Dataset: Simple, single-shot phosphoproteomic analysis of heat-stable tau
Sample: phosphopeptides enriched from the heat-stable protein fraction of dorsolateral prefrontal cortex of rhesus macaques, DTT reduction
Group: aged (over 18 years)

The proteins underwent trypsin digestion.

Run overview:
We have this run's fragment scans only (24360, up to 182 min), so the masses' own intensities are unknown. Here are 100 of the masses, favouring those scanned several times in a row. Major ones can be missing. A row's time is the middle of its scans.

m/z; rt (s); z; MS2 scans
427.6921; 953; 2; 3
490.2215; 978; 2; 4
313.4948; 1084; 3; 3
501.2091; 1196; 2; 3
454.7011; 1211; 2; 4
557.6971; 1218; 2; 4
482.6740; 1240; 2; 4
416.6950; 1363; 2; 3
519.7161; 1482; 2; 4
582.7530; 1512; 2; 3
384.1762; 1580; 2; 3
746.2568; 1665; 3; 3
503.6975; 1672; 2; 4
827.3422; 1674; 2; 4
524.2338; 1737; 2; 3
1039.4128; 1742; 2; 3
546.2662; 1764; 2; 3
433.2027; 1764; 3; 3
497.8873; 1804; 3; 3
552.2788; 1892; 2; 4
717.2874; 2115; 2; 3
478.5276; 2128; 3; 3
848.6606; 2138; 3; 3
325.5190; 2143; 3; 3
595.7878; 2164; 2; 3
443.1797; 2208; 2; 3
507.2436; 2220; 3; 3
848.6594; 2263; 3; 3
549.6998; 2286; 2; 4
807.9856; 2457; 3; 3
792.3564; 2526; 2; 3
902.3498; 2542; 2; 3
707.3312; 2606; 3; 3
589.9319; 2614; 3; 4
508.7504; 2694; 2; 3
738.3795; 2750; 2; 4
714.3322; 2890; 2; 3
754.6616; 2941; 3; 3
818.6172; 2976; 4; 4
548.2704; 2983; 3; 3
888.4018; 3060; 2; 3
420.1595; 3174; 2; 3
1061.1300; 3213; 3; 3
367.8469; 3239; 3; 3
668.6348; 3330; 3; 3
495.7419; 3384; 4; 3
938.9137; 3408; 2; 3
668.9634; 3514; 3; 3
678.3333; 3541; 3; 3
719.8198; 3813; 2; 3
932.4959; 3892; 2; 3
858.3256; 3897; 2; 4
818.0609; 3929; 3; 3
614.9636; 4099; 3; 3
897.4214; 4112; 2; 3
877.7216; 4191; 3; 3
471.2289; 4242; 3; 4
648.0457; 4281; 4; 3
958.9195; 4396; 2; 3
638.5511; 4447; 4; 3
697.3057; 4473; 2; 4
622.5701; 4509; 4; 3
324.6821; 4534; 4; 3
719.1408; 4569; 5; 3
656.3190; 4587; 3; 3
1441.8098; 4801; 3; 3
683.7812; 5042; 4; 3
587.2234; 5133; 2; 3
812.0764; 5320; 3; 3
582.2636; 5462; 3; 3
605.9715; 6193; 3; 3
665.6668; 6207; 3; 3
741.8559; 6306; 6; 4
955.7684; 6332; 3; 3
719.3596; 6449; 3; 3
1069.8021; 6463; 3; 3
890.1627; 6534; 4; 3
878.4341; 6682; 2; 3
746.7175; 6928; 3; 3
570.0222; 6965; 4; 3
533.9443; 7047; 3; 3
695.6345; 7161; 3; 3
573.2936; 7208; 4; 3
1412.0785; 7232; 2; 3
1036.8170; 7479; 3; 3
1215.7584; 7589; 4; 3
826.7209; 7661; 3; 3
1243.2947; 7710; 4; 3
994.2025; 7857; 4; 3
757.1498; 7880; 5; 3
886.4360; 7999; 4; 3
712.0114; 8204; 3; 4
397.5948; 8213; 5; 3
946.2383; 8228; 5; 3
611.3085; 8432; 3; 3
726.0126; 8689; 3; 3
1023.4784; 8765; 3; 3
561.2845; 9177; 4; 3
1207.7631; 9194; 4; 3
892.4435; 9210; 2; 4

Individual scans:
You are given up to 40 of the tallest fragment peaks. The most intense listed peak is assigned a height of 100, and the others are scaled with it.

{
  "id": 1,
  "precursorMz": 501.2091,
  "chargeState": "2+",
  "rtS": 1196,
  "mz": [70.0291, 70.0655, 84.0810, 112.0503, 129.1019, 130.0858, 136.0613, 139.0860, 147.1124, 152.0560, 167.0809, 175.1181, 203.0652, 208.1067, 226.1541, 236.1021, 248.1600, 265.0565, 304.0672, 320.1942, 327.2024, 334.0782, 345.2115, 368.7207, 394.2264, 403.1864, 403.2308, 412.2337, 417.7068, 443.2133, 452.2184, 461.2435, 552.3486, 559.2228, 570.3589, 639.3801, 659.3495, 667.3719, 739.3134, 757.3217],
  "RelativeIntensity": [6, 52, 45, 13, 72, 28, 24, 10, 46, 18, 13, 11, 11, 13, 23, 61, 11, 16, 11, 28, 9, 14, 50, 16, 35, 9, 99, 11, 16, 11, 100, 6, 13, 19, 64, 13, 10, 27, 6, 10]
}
Possible sequences:
1) S(+79.97)PS(+79.97)PKPTK, probability 0.99
From: RNA-binding protein with serine-rich domain 1 (Rnps1, Q6AYK1, Rattus norvegicus)
Annotated peaks:
- 70.0655: imm P
- 84.0810: imm K-NH3
- 129.1019: y1-H2O+
- 130.0858: y1-NH3+
- 147.1124: y1+
- 167.0809: b2-H3PO4+
- 226.1541: int. PK
- 248.1600: y2+
- 265.0565: b2+
- 320.1942: y6-H3PO4++
- 327.2024: y3-H2O+
- 334.0782: b3-H3PO4+
- 345.2115: y3+
- 368.7207: y7-H3PO4++
- 417.7068: y7++
- 452.2184: precursor-H3PO4++
- 552.3486: y5-H2O+
- 559.2228: b5-H3PO4+
- 570.3589: y5+
- 639.3801: y6-H3PO4+
- 757.3217: b7-H3PO4+

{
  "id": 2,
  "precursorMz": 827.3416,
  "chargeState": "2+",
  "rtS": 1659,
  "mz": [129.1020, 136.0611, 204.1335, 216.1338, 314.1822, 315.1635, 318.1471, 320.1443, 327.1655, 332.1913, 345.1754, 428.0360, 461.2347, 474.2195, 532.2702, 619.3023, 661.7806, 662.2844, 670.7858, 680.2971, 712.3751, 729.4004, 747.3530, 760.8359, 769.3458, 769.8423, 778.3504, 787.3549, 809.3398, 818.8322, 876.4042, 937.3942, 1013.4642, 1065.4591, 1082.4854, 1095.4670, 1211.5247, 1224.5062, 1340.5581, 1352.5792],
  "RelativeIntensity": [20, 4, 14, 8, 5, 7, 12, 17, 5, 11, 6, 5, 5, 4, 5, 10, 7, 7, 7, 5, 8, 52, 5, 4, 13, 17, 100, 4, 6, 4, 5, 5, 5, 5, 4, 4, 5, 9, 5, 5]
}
Possible sequences:
1) SKEES(+79.97)HEQSAEQGK, probability 0.99
From: SPARC-like protein 1 (SPARCL1, F6R2E7)
Annotated peaks:
- 129.1020: y1-H2O+
- 204.1335: y2+
- 216.1338: b2+
- 314.1822: y3-H2O+
- 315.1635: y3-NH3+
- 327.1655: b3-H2O+
- 332.1913: y3+
- 345.1754: b3+
- 461.2347: y4+
- 474.2195: b4+
- 532.2702: y5+
- 619.3023: y6+
- 670.7858: y12-H3PO4++
- 680.2971: b6-H3PO4+
- 747.3530: y7+
- 778.3504: precursor-H3PO4++
- 809.3398: b7-H3PO4+
- 818.8322: precursor-NH3++
- 876.4042: y8+
- 937.3942: b8-H3PO4+
- 1013.4642: y9+
- 1082.4854: y10-H3PO4+
- 1095.4670: b10-H3PO4+
- 1211.5247: y11-H3PO4+
- 1224.5062: b11-H3PO4+
- 1340.5581: y12-H3PO4+

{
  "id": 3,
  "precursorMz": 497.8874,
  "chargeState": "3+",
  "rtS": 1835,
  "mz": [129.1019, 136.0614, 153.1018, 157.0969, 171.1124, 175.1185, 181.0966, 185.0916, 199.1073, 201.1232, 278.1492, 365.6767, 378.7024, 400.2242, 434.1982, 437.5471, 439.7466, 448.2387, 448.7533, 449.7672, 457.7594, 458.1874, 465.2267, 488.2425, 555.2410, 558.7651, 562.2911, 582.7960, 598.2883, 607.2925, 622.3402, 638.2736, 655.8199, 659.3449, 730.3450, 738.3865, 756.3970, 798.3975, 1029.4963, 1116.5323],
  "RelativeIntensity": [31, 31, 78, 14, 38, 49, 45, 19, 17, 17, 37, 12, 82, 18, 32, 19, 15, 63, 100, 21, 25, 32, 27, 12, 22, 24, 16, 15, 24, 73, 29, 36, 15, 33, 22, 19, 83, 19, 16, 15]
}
Possible sequences:
1) T(+79.97)PPSSGEPPKSGDR, probability 0.99
From: a variant or close relative of Microtubule-associated protein tau (MAPT, P57786)
Annotated peaks:
- 157.0969: int. PS-CO
- 175.1185: y1+
- 181.0966: b2-H3PO4+
- 185.0916: int. PS
- 278.1492: b3-H3PO4+
- 378.7024: y7++
- 434.1982: y4+
- 437.5471: y13+++
- 458.1874: int. PSSGE
- 465.2267: precursor-H3PO4+++
- 555.2410: int. PPSSGE
- 558.7651: y11++
- 562.2911: y5+
- 598.2883: y12-H2O++
- 607.2925: y12++
- 638.2736: b7-H3PO4+
- 655.8199: y13++
- 659.3449: y6+
- 738.3865: y7-H2O+
- 756.3970: y7+
- 1029.4963: y10+
- 1116.5323: y11+

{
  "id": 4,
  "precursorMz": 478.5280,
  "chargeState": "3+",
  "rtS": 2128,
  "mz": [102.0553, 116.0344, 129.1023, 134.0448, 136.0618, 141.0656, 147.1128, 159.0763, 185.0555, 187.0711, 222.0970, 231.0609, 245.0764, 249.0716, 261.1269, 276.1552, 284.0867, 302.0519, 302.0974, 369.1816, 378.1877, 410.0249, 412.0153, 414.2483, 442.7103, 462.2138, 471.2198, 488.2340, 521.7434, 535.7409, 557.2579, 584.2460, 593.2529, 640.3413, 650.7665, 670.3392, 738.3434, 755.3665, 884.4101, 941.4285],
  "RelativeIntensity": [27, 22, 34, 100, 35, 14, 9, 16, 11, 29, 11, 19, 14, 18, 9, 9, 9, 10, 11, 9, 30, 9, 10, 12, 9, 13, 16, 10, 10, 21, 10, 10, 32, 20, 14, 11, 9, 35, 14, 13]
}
Possible sequences:
1) KREPEDEGEDDD, probability 0.99
From: Acidic leucine-rich nuclear phosphoprotein 32 family member (EGK_17631, A0A8J8XQX6)
Annotated peaks:
- 102.0553: imm E
- 116.0344: y1-H2O+
- 134.0448: y1+
- 159.0763: int. EG-CO
- 187.0711: int. EG
- 231.0609: y2-H2O+
- 245.0764: int. ED
- 249.0716: y2+
- 284.0867: int. DEG-H2O
- 302.0974: int. DEG
- 369.1816: b6-H2O++
- 378.1877: b6++
- 414.2483: b3+
- 442.7103: b7++
- 462.2138: b8-H2O++
- 471.2198: b8++
- 535.7409: b9++
- 584.2460: b10-H2O++
- 593.2529: b10++
- 640.3413: b5+
- 650.7665: b11++
- 738.3434: b6-NH3+
- 755.3665: b6+
- 884.4101: b7+
- 941.4285: b8+

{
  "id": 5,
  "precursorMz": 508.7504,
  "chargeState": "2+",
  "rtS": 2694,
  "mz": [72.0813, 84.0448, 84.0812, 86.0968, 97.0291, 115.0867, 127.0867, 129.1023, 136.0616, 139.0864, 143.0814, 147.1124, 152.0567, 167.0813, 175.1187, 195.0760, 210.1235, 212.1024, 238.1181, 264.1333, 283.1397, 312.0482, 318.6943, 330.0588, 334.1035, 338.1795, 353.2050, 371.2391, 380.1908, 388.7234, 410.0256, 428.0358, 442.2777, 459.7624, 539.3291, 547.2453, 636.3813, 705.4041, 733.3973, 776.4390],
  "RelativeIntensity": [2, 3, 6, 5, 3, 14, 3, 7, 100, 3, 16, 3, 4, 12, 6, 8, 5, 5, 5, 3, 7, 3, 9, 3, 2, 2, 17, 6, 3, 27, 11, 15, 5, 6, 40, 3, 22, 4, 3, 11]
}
Possible sequences:
1) AAAS(+79.97)PPAPVR, probability 0.99
From: Proline and serine rich coiled-coil 1 (PSRC1, F6SGE1)
Annotated peaks:
- 72.0813: imm V
- 115.0867: a2+
- 143.0814: b2+
- 175.1187: y1+
- 283.1397: b4-H3PO4+
- 318.6943: y6++
- 353.2050: y7-H3PO4++
- 371.2391: y3+
- 380.1908: b5-H3PO4+
- 388.7234: y8-H3PO4++
- 442.2777: y4+
- 459.7624: precursor-H3PO4++
- 539.3291: y5+
- 636.3813: y6+
- 705.4041: y7-H3PO4+
- 776.4390: y8-H3PO4+

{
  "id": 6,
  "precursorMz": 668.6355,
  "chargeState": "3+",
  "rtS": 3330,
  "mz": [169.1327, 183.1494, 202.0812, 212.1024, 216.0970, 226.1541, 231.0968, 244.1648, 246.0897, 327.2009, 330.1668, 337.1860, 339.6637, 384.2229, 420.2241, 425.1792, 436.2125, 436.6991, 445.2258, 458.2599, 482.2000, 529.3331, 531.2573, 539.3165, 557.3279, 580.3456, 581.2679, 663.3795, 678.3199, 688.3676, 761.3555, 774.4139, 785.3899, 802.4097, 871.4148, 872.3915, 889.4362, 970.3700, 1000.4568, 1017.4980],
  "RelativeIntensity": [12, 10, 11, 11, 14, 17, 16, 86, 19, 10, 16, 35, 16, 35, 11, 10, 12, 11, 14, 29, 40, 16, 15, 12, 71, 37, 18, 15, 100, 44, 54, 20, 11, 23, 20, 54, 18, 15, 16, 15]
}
Possible sequences:
1) KTEVVMNSQQT(+79.97)PVGT(+79.97)PK, probability 0.99
From: Paralemmin-1 (PALM, A0A1D5QN16)
Annotated peaks:
- 202.0812: int. NS
- 216.0970: int. SQ
- 226.1541: y2-H2O+
- 231.0968: int. TE
- 244.1648: y2+
- 246.0897: int. MN
- 327.2009: y3-H3PO4+
- 330.1668: int. TEV
- 339.6637: y6++
- 384.2229: y4-H3PO4+
- 425.1792: y3+
- 445.2258: b8++
- 458.2599: b4+
- 482.2000: y4+
- 529.3331: a5+
- 539.3165: b5-H2O+
- 557.3279: b5+
- 580.3456: y6-H3PO4+
- 581.2679: y5+
- 678.3199: y6+
- 688.3676: b6+
- 761.3555: y7-H3PO4+
- 774.4139: a7+
- 785.3899: b7-NH3+
- 802.4097: b7+
- 889.4362: b8+
- 970.3700: y8-NH3+
- 1017.4980: b9+

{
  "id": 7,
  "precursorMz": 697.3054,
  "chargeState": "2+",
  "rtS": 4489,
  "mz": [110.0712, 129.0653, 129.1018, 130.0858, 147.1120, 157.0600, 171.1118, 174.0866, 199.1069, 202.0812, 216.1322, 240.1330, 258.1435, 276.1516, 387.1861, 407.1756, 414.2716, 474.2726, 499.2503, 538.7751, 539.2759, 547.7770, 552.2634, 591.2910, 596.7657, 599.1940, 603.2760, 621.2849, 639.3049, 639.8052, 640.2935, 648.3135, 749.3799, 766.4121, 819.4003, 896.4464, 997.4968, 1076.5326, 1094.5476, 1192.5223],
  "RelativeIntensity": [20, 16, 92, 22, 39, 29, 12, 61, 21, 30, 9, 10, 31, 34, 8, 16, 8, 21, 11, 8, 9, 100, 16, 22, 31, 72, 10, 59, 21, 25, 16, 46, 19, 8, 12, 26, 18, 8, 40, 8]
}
Possible sequences:
1) NSPTFKS(+79.97)FEEK, probability 0.98
From: Tumor protein D52 (TPD52, A0A5F7ZU92)
Annotated peaks:
- 129.1018: y1-H2O+
- 130.0858: y1-NH3+
- 147.1120: y1+
- 171.1118: int. PT-CO
- 174.0866: a2+
- 199.1069: int. PT
- 202.0812: b2+
- 258.1435: y2-H2O+
- 276.1516: y2+
- 387.1861: y3-H2O+
- 499.2503: y8-H3PO4++
- 547.7770: y9-H3PO4++
- 552.2634: y4+
- 591.2910: y10-H3PO4++
- 596.7657: y9++
- 621.2849: y5-H3PO4+
- 648.3135: precursor-H3PO4++
- 749.3799: y6-H3PO4+
- 896.4464: y7-H3PO4+
- 997.4968: y8-H3PO4+
- 1094.5476: y9-H3PO4+
- 1192.5223: y9+

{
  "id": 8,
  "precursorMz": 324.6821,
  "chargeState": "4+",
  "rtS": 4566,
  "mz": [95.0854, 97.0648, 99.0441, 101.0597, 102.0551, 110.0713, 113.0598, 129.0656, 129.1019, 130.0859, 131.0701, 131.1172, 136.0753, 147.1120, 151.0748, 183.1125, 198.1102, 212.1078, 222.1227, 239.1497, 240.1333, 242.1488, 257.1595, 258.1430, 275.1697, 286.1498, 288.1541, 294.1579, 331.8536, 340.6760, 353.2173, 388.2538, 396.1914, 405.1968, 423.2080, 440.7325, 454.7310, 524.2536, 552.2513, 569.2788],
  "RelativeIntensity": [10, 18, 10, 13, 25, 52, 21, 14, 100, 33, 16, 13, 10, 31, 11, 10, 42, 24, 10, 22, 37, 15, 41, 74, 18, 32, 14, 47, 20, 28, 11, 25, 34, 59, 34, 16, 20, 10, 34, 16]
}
Possible sequences:
1) REHEKEVLQK, probability 0.99
From: Stathmin (EGK_00403, G7MHQ3)
Annotated peaks:
- 102.0551: imm E
- 110.0713: imm H
- 129.1019: y1-H2O+
- 130.0859: y1-NH3+
- 147.1120: y1+
- 212.1078: b3++
- 242.1488: int. LQ
- 257.1595: y2-H2O+
- 258.1430: y2-NH3+
- 275.1697: y2+
- 286.1498: b2+
- 340.6760: b5++
- 388.2538: y3+
- 396.1914: b6-H2O++
- 405.1968: b6++
- 423.2080: b3+
- 454.7310: b7++
- 524.2536: a4+
- 552.2513: b4+

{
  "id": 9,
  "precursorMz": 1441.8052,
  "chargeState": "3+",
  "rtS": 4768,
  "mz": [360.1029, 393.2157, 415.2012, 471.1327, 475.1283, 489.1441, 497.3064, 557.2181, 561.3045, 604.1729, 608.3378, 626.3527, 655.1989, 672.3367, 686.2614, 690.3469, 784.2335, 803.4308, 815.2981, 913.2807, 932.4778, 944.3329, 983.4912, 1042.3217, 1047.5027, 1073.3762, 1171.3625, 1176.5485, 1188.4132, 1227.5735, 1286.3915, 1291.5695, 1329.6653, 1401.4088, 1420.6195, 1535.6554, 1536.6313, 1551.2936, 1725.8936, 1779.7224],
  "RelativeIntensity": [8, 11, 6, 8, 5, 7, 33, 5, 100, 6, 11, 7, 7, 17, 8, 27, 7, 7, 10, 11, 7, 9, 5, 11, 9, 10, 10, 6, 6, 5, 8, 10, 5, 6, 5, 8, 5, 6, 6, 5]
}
Possible sequences:
1) KEDS(+79.97)DEEEEDDS(+79.97)EEDDEDDEDEDEDEDEIEPAVM(+15.99)K, probability 0.99
From: Nucleolin (NCL, H9H3Z4)
Annotated peaks:
- 360.1029: int. EDD
- 393.2157: y3+
- 415.2012: int. PAVM(+15.99)
- 475.1283: int. DDED
- 489.1441: int. EEDD
- 497.3064: y5-CH4SO+
- 557.2181: b5-H3PO4+
- 561.3045: y5+
- 626.3527: y6-CH4SO+
- 655.1989: b5+
- 672.3367: y6-H2O+
- 686.2614: b6-H3PO4+
- 690.3469: y6+
- 784.2335: b6+
- 803.4308: y7+
- 815.2981: b7-H3PO4+
- 913.2807: b7+
- 932.4778: y8+
- 944.3329: b8-H3PO4+
- 1042.3217: b8+
- 1047.5027: y9+
- 1073.3762: b9-H3PO4+
- 1171.3625: b9+
- 1176.5485: y10+
- 1188.4132: b10-H3PO4+
- 1227.5735: y11-CH4SO+
- 1286.3915: b10+
- 1291.5695: y11+
- 1401.4088: b11+
- 1420.6195: y12+
- 1535.6554: y13+
- 1779.7224: y15+

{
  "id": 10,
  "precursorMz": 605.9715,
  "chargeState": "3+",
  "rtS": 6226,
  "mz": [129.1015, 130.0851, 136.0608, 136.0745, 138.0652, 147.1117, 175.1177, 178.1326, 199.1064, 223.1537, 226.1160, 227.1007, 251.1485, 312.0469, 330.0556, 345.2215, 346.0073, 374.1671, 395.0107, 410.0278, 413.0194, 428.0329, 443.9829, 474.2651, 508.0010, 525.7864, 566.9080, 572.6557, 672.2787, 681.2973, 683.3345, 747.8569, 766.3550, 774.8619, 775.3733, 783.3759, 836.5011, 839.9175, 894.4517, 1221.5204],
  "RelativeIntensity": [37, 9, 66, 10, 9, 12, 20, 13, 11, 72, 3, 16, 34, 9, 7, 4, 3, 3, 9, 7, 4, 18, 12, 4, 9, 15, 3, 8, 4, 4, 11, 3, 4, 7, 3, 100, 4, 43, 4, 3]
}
Possible sequences:
1) HIAEEADRKYEEVAR, probability 0.99
From: Tropomyosin alpha-3 chain isoform 4 (TPM3, H9EN02) (or a close relative)
Annotated peaks:
- 136.0745: imm Y
- 175.1177: y1+
- 223.1537: a2+
- 226.1160: b4++
- 251.1485: b2+
- 345.2215: y3+
- 474.2651: y4+
- 525.7864: y8++
- 683.3345: y11++
- 747.8569: y12++
- 774.8619: y13-NH3++
- 783.3759: y13++
- 839.9175: y14++

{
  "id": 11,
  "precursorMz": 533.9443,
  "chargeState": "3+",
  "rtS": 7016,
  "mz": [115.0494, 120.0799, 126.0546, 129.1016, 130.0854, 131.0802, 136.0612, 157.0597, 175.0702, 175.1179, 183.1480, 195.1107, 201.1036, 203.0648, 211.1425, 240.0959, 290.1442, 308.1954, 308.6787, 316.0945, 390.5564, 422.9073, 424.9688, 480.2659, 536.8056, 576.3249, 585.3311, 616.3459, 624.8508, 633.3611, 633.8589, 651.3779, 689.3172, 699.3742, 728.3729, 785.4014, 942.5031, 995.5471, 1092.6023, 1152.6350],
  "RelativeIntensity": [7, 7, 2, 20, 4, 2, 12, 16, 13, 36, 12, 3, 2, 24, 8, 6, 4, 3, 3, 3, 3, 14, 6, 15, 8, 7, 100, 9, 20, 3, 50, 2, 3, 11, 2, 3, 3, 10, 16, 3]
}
Possible sequences:
1) SDMPPLTLEGIRDR, probability 0.99
From: Acyl carrier protein (EGK_12602, G7NQ15)
Annotated peaks:
- 175.0702: a2+
- 175.1179: y1+
- 183.1480: int. PL-CO
- 195.1107: int. PP
- 203.0648: b2+
- 211.1425: int. PL
- 290.1442: y2+
- 308.1954: int. PPL
- 308.6787: y5++
- 316.0945: b3-H2O+
- 422.9073: y11+++
- 480.2659: y8++
- 536.8056: y9++
- 576.3249: y10-H2O++
- 585.3311: y10++
- 616.3459: y5+
- 624.8508: y11-H2O++
- 633.8589: y11++
- 699.3742: y12++
- 942.5031: y8-NH3+
- 1152.6350: y10-NH3+

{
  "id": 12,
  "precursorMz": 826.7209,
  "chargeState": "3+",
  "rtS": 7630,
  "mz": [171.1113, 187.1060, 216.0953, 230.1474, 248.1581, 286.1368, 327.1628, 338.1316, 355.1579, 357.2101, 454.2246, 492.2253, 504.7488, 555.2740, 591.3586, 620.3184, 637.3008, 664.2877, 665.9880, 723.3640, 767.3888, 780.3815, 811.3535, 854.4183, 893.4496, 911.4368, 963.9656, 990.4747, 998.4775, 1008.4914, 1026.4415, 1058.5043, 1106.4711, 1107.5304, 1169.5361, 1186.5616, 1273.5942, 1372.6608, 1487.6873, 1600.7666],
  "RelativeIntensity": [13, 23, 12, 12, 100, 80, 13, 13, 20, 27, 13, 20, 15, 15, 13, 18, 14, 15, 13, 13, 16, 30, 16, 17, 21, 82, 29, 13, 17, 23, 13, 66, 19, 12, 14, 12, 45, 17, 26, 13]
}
Possible sequences:
1) LGDVS(+79.97)PTQIDVSQFGSFKEDTK, probability 0.99
From: Microtubule-associated protein 1B (EGK_16567, G7MU92)
Annotated peaks:
- 171.1113: b2+
- 187.1060: int. VS
- 216.0953: int. SQ
- 230.1474: y2-H2O+
- 248.1581: y2+
- 286.1368: b3+
- 327.1628: int. PTQ
- 454.2246: b5-H3PO4+
- 492.2253: y4+
- 555.2740: int. PTQID
- 620.3184: y5+
- 637.3008: y11++
- 767.3888: y6+
- 780.3815: b8-H3PO4+
- 854.4183: y7+
- 911.4368: y8+
- 963.9656: y17++
- 998.4775: y18-H3PO4++
- 1008.4914: b10-H3PO4+
- 1058.5043: y9+
- 1106.4711: b10+
- 1169.5361: y10-NH3+
- 1186.5616: y10+
- 1273.5942: y11+
- 1372.6608: y12+
- 1487.6873: y13+
- 1600.7666: y14+

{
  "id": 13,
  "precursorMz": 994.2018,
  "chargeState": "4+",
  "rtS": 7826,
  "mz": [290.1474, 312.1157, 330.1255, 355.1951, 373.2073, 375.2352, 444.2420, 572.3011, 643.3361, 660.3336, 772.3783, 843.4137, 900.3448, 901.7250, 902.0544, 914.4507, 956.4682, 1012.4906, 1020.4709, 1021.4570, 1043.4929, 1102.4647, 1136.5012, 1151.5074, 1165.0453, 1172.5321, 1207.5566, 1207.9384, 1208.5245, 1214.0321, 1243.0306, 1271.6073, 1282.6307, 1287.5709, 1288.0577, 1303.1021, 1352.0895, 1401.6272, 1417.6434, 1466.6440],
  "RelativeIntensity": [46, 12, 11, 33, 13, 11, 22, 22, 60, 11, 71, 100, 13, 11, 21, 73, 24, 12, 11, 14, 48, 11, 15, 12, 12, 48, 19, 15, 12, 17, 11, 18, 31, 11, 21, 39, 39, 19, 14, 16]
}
Possible sequences:
1) FAALEQPEVERRPS(+79.97)PHDEEEFEVEEAAEAQAEPK, probability 0.90
From: Microtubule-associated protein (EGK_04746, G7N8T0)
Annotated peaks:
- 290.1474: b3+
- 312.1157: int. EEA-H2O
- 330.1255: int. EEA
- 355.1951: y3-H2O+
- 373.2073: y3+
- 444.2420: y4+
- 572.3011: y5+
- 643.3361: y6+
- 660.3336: b6+
- 772.3783: y7+
- 843.4137: y8+
- 901.7250: b22+++
- 902.0544: y23+++
- 914.4507: y9+
- 1020.4709: b17++
- 1043.4929: y10+
- 1165.0453: b20-H3PO4++
- 1172.5321: y11+
- 1214.0321: b20++
- 1271.6073: y12+
- 1287.5709: b21++
- 1303.1021: b22-H3PO4++
- 1352.0895: b22++
- 1401.6272: b23++

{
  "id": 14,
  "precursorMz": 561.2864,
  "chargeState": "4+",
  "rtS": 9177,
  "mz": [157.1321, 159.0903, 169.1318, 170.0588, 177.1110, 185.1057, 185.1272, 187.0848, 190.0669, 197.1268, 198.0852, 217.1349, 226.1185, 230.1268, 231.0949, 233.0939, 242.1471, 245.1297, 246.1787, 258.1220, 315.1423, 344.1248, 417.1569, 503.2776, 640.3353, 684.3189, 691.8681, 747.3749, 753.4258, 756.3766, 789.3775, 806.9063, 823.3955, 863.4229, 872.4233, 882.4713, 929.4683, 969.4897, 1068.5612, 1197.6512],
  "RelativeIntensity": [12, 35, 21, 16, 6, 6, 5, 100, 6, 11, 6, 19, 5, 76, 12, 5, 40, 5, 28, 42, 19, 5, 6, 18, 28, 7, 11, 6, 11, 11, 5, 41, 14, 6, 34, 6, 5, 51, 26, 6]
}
Possible sequences:
1) AWGAIMTEADKVSELHQEVK, probability 0.99
From: Protein kinase C and casein kinase substrate in neurons protein 1 (PACSIN1, G7MRS0)
Annotated peaks:
- 157.1321: int. AI-CO
- 159.0903: imm W
- 185.1272: int. AI
- 217.1349: int. IM-CO
- 230.1268: a2+
- 231.0949: int. TE
- 233.0939: int. MT
- 242.1471: int. GAI
- 245.1297: int. IM
- 246.1787: y2+
- 258.1220: b2+
- 315.1423: b3+
- 417.1569: int. TEAD
- 503.2776: y4+
- 640.3353: y5+
- 691.8681: y12++
- 747.3749: y13-H2O++
- 753.4258: y6+
- 756.3766: y13++
- 806.9063: y14++
- 863.4229: y15-H2O++
- 872.4233: y15++
- 969.4897: y8+
- 1068.5612: y9+

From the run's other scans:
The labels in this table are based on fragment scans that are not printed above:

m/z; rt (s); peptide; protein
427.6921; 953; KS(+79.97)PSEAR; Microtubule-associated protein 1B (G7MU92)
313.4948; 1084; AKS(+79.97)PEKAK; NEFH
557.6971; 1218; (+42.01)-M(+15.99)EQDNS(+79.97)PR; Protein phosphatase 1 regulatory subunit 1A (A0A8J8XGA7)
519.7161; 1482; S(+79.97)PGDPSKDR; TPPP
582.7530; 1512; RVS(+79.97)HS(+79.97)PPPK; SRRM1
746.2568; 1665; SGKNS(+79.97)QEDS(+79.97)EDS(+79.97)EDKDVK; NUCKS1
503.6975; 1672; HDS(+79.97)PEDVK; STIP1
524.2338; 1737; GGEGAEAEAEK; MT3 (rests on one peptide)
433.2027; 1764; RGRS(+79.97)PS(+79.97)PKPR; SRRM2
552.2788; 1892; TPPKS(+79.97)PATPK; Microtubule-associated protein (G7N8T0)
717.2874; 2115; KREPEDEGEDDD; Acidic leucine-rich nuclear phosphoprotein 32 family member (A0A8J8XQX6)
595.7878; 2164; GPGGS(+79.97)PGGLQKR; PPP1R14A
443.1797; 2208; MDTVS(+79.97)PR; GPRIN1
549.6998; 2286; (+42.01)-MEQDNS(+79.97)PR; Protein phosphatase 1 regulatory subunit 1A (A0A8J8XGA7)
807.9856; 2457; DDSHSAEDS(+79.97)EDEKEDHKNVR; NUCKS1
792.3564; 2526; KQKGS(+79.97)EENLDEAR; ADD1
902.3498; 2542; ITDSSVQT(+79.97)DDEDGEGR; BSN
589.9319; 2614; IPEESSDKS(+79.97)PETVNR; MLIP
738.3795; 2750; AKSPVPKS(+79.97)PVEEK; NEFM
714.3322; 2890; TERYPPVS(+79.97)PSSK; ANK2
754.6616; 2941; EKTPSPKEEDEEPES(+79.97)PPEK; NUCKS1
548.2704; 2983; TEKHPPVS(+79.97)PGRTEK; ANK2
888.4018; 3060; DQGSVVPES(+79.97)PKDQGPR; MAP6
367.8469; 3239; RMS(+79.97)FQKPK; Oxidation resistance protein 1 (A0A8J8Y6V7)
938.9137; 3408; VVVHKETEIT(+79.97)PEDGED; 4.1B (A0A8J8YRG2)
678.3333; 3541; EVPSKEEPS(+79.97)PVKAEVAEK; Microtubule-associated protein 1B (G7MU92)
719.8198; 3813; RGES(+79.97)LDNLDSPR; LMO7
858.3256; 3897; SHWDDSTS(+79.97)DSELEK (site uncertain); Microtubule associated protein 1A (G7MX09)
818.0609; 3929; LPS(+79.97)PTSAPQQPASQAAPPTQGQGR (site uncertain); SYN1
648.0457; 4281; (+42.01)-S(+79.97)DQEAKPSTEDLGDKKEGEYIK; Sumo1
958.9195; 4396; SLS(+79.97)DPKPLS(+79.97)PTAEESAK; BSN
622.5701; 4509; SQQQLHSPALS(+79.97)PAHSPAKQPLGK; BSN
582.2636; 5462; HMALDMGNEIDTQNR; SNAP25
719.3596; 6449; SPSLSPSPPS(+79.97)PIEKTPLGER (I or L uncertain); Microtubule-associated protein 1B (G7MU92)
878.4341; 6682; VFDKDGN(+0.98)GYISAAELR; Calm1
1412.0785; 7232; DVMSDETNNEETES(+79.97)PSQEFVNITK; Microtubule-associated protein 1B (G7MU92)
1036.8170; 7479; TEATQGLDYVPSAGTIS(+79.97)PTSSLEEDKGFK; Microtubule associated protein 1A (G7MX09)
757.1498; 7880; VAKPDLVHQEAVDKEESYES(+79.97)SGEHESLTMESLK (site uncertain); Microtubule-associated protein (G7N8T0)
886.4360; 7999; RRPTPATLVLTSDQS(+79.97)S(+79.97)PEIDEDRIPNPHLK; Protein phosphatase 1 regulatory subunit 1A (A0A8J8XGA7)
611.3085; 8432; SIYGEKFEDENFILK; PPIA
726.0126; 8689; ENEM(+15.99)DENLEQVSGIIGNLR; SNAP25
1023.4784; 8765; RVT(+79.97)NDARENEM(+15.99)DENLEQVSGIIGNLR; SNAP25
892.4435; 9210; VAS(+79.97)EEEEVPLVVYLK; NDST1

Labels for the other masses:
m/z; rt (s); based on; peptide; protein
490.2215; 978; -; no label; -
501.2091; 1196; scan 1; S(+79.97)PS(+79.97)PKPTK; Rnps1
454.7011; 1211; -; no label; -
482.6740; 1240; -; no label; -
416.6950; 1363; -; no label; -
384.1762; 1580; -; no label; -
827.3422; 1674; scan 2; SKEES(+79.97)HEQSAEQGK; SPARCL1
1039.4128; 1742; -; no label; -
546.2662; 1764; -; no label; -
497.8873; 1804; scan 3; T(+79.97)PPSSGEPPKSGDR; a variant or close relative of MAPT
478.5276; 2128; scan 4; KREPEDEGEDDD; Acidic leucine-rich nuclear phosphoprotein 32 family member (A0A8J8XQX6)
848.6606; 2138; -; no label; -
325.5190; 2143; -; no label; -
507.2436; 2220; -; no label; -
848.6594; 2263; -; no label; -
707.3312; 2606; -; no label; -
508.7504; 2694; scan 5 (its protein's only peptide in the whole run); AAAS(+79.97)PPAPVR; PSRC1 (rests on one peptide)
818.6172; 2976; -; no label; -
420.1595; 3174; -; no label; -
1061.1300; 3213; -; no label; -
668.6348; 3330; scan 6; KTEVVMNSQQT(+79.97)PVGT(+79.97)PK; PALM
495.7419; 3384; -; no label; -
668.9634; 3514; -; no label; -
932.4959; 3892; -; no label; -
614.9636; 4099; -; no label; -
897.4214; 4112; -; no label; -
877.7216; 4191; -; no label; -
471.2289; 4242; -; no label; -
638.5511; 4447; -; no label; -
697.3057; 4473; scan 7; NSPTFKS(+79.97)FEEK; TPD52
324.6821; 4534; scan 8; REHEKEVLQK; Stathmin (G7MHQ3)
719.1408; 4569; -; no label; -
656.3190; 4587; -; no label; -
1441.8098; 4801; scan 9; KEDS(+79.97)DEEEEDDS(+79.97)EEDDEDDEDEDEDEDEIEPAVM(+15.99)K; NCL
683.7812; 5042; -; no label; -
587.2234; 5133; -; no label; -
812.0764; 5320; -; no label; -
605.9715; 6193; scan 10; HIAEEADRKYEEVAR; TPM3 (or a close relative)
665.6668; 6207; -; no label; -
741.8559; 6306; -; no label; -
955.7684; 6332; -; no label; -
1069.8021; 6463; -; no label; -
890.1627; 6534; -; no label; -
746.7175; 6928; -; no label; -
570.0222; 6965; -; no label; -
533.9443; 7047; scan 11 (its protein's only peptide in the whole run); SDMPPLTLEGIRDR; Acyl carrier protein (G7NQ15) (rests on one peptide)
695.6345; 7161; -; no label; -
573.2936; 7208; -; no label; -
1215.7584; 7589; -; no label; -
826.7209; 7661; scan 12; LGDVS(+79.97)PTQIDVSQFGSFKEDTK; Microtubule-associated protein 1B (G7MU92)
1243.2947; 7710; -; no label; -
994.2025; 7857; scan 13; FAALEQPEVERRPS(+79.97)PHDEEEFEVEEAAEAQAEPK; Microtubule-associated protein (G7N8T0)
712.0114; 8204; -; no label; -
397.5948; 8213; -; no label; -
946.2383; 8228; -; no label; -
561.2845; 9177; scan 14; AWGAIMTEADKVSELHQEVK; PACSIN1
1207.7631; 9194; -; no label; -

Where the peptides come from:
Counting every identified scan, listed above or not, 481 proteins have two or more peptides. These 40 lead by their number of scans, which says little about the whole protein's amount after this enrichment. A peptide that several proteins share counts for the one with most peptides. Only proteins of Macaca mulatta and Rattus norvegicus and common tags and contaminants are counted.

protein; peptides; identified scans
Microtubule-associated protein (EGK_04746, G7N8T0); 110; 962
Microtubule-associated protein 1B (EGK_16567, G7MU92); 80; 571
Microtubule-associated protein tau (MAPT, P57786); 40; 514
Microtubule associated protein 1A (EGK_17426, G7MX09); 60; 422
Bassoon presynaptic cytomatrix protein (BSN, F7G7A7); 68; 393
ATPase inhibitor, mitochondrial (ATP5IF1, F6ZXX7); 4; 337
Stathmin (EGK_00403, G7MHQ3); 26; 309
Ankyrin 2 (ANK2, F7H4E8); 73; 304
Neuromodulin (EGK_11312, G7MKD0); 28; 216
Neurofilament medium polypeptide (NEFM, F6XT64); 21; 203
Nuclear casein kinase and cyclin dependent kinase substrate 1 (NUCKS1, A0A5F7ZFR6); 21; 194
Dematin (DMTN, I0FPW9); 19; 148
Serine/arginine repetitive matrix 2 (SRRM2, A0A1D5RIX1); 53; 122
Calmodulin-1 (Calm1, P0DP29, Rattus norvegicus); 15; 107
Protein piccolo (PCLO, F7HKA9); 34; 99
Paralemmin-1 (PALM, A0A1D5QN16); 15; 97
A-kinase anchor protein 12 isoform 1 (AKAP12, H9G276); 19; 96
Myelin basic protein (EGK_09789, A0A8J8YSG1); 12; 96
Elongation factor 1-beta (EEF1B2, I0FGN5); 3; 96
Neurofilament heavy polypeptide (NEFH, A0A5F7ZGF5); 24; 95
Serine/arginine repetitive matrix protein 1 (SRRM1, F7FWH8); 29; 93
SH3-containing GRB2-like protein 3-interacting protein 1 (SGIP1, F7HM60); 24; 90
Tubulin polymerization-promoting protein (TPPP, F6YD17); 16; 81
Src substrate cortactin (CTTN, A0A1D5RDP4); 12; 77
Microtubule-associated protein (MAP4, F7BEU8); 25; 76
Eukaryotic translation initiation factor 4B (EIF4B, I0FPS4); 13; 76
Synapsin-1 (SYN1, H9EU66); 12; 71
Hyaluronan/mRNA-binding protein domain-containing protein (EGK_00864, G7MHJ1); 3; 71
Synaptosomal-associated protein 25 (SNAP25, P60877); 19; 68
N-deacetylase and N-sulfotransferase 1 (NDST1, F6PL92); 15; 66
Tumor protein D52 (TPD52, A0A5F7ZU92); 7; 65
Isoform Tau-C of Microtubule-associated protein tau (MAPT, P57786-3) (or a close relative); 2; 64
Creatine kinase B-type (CKB, A0A1D5RHN0); 9; 60
Caskin-1 (CASKIN1, F6QHA2); 16; 59
Myc box-dependent-interacting protein 1 (EGK_05768, G7NB43); 8; 59
CRACD like (CRACDL, A0A1D5Q703); 12; 58
Heparin binding growth factor (HDGF, H9EWD6); 10; 58
Astrocytic phosphoprotein PEA-15 (Pea15, Q5U318, Rattus norvegicus); 6; 58
Reticulon (RTN4, F6UZQ6); 11; 57
Brain abundant membrane attached signal protein 1 (BASP1, H9ERL9); 13; 56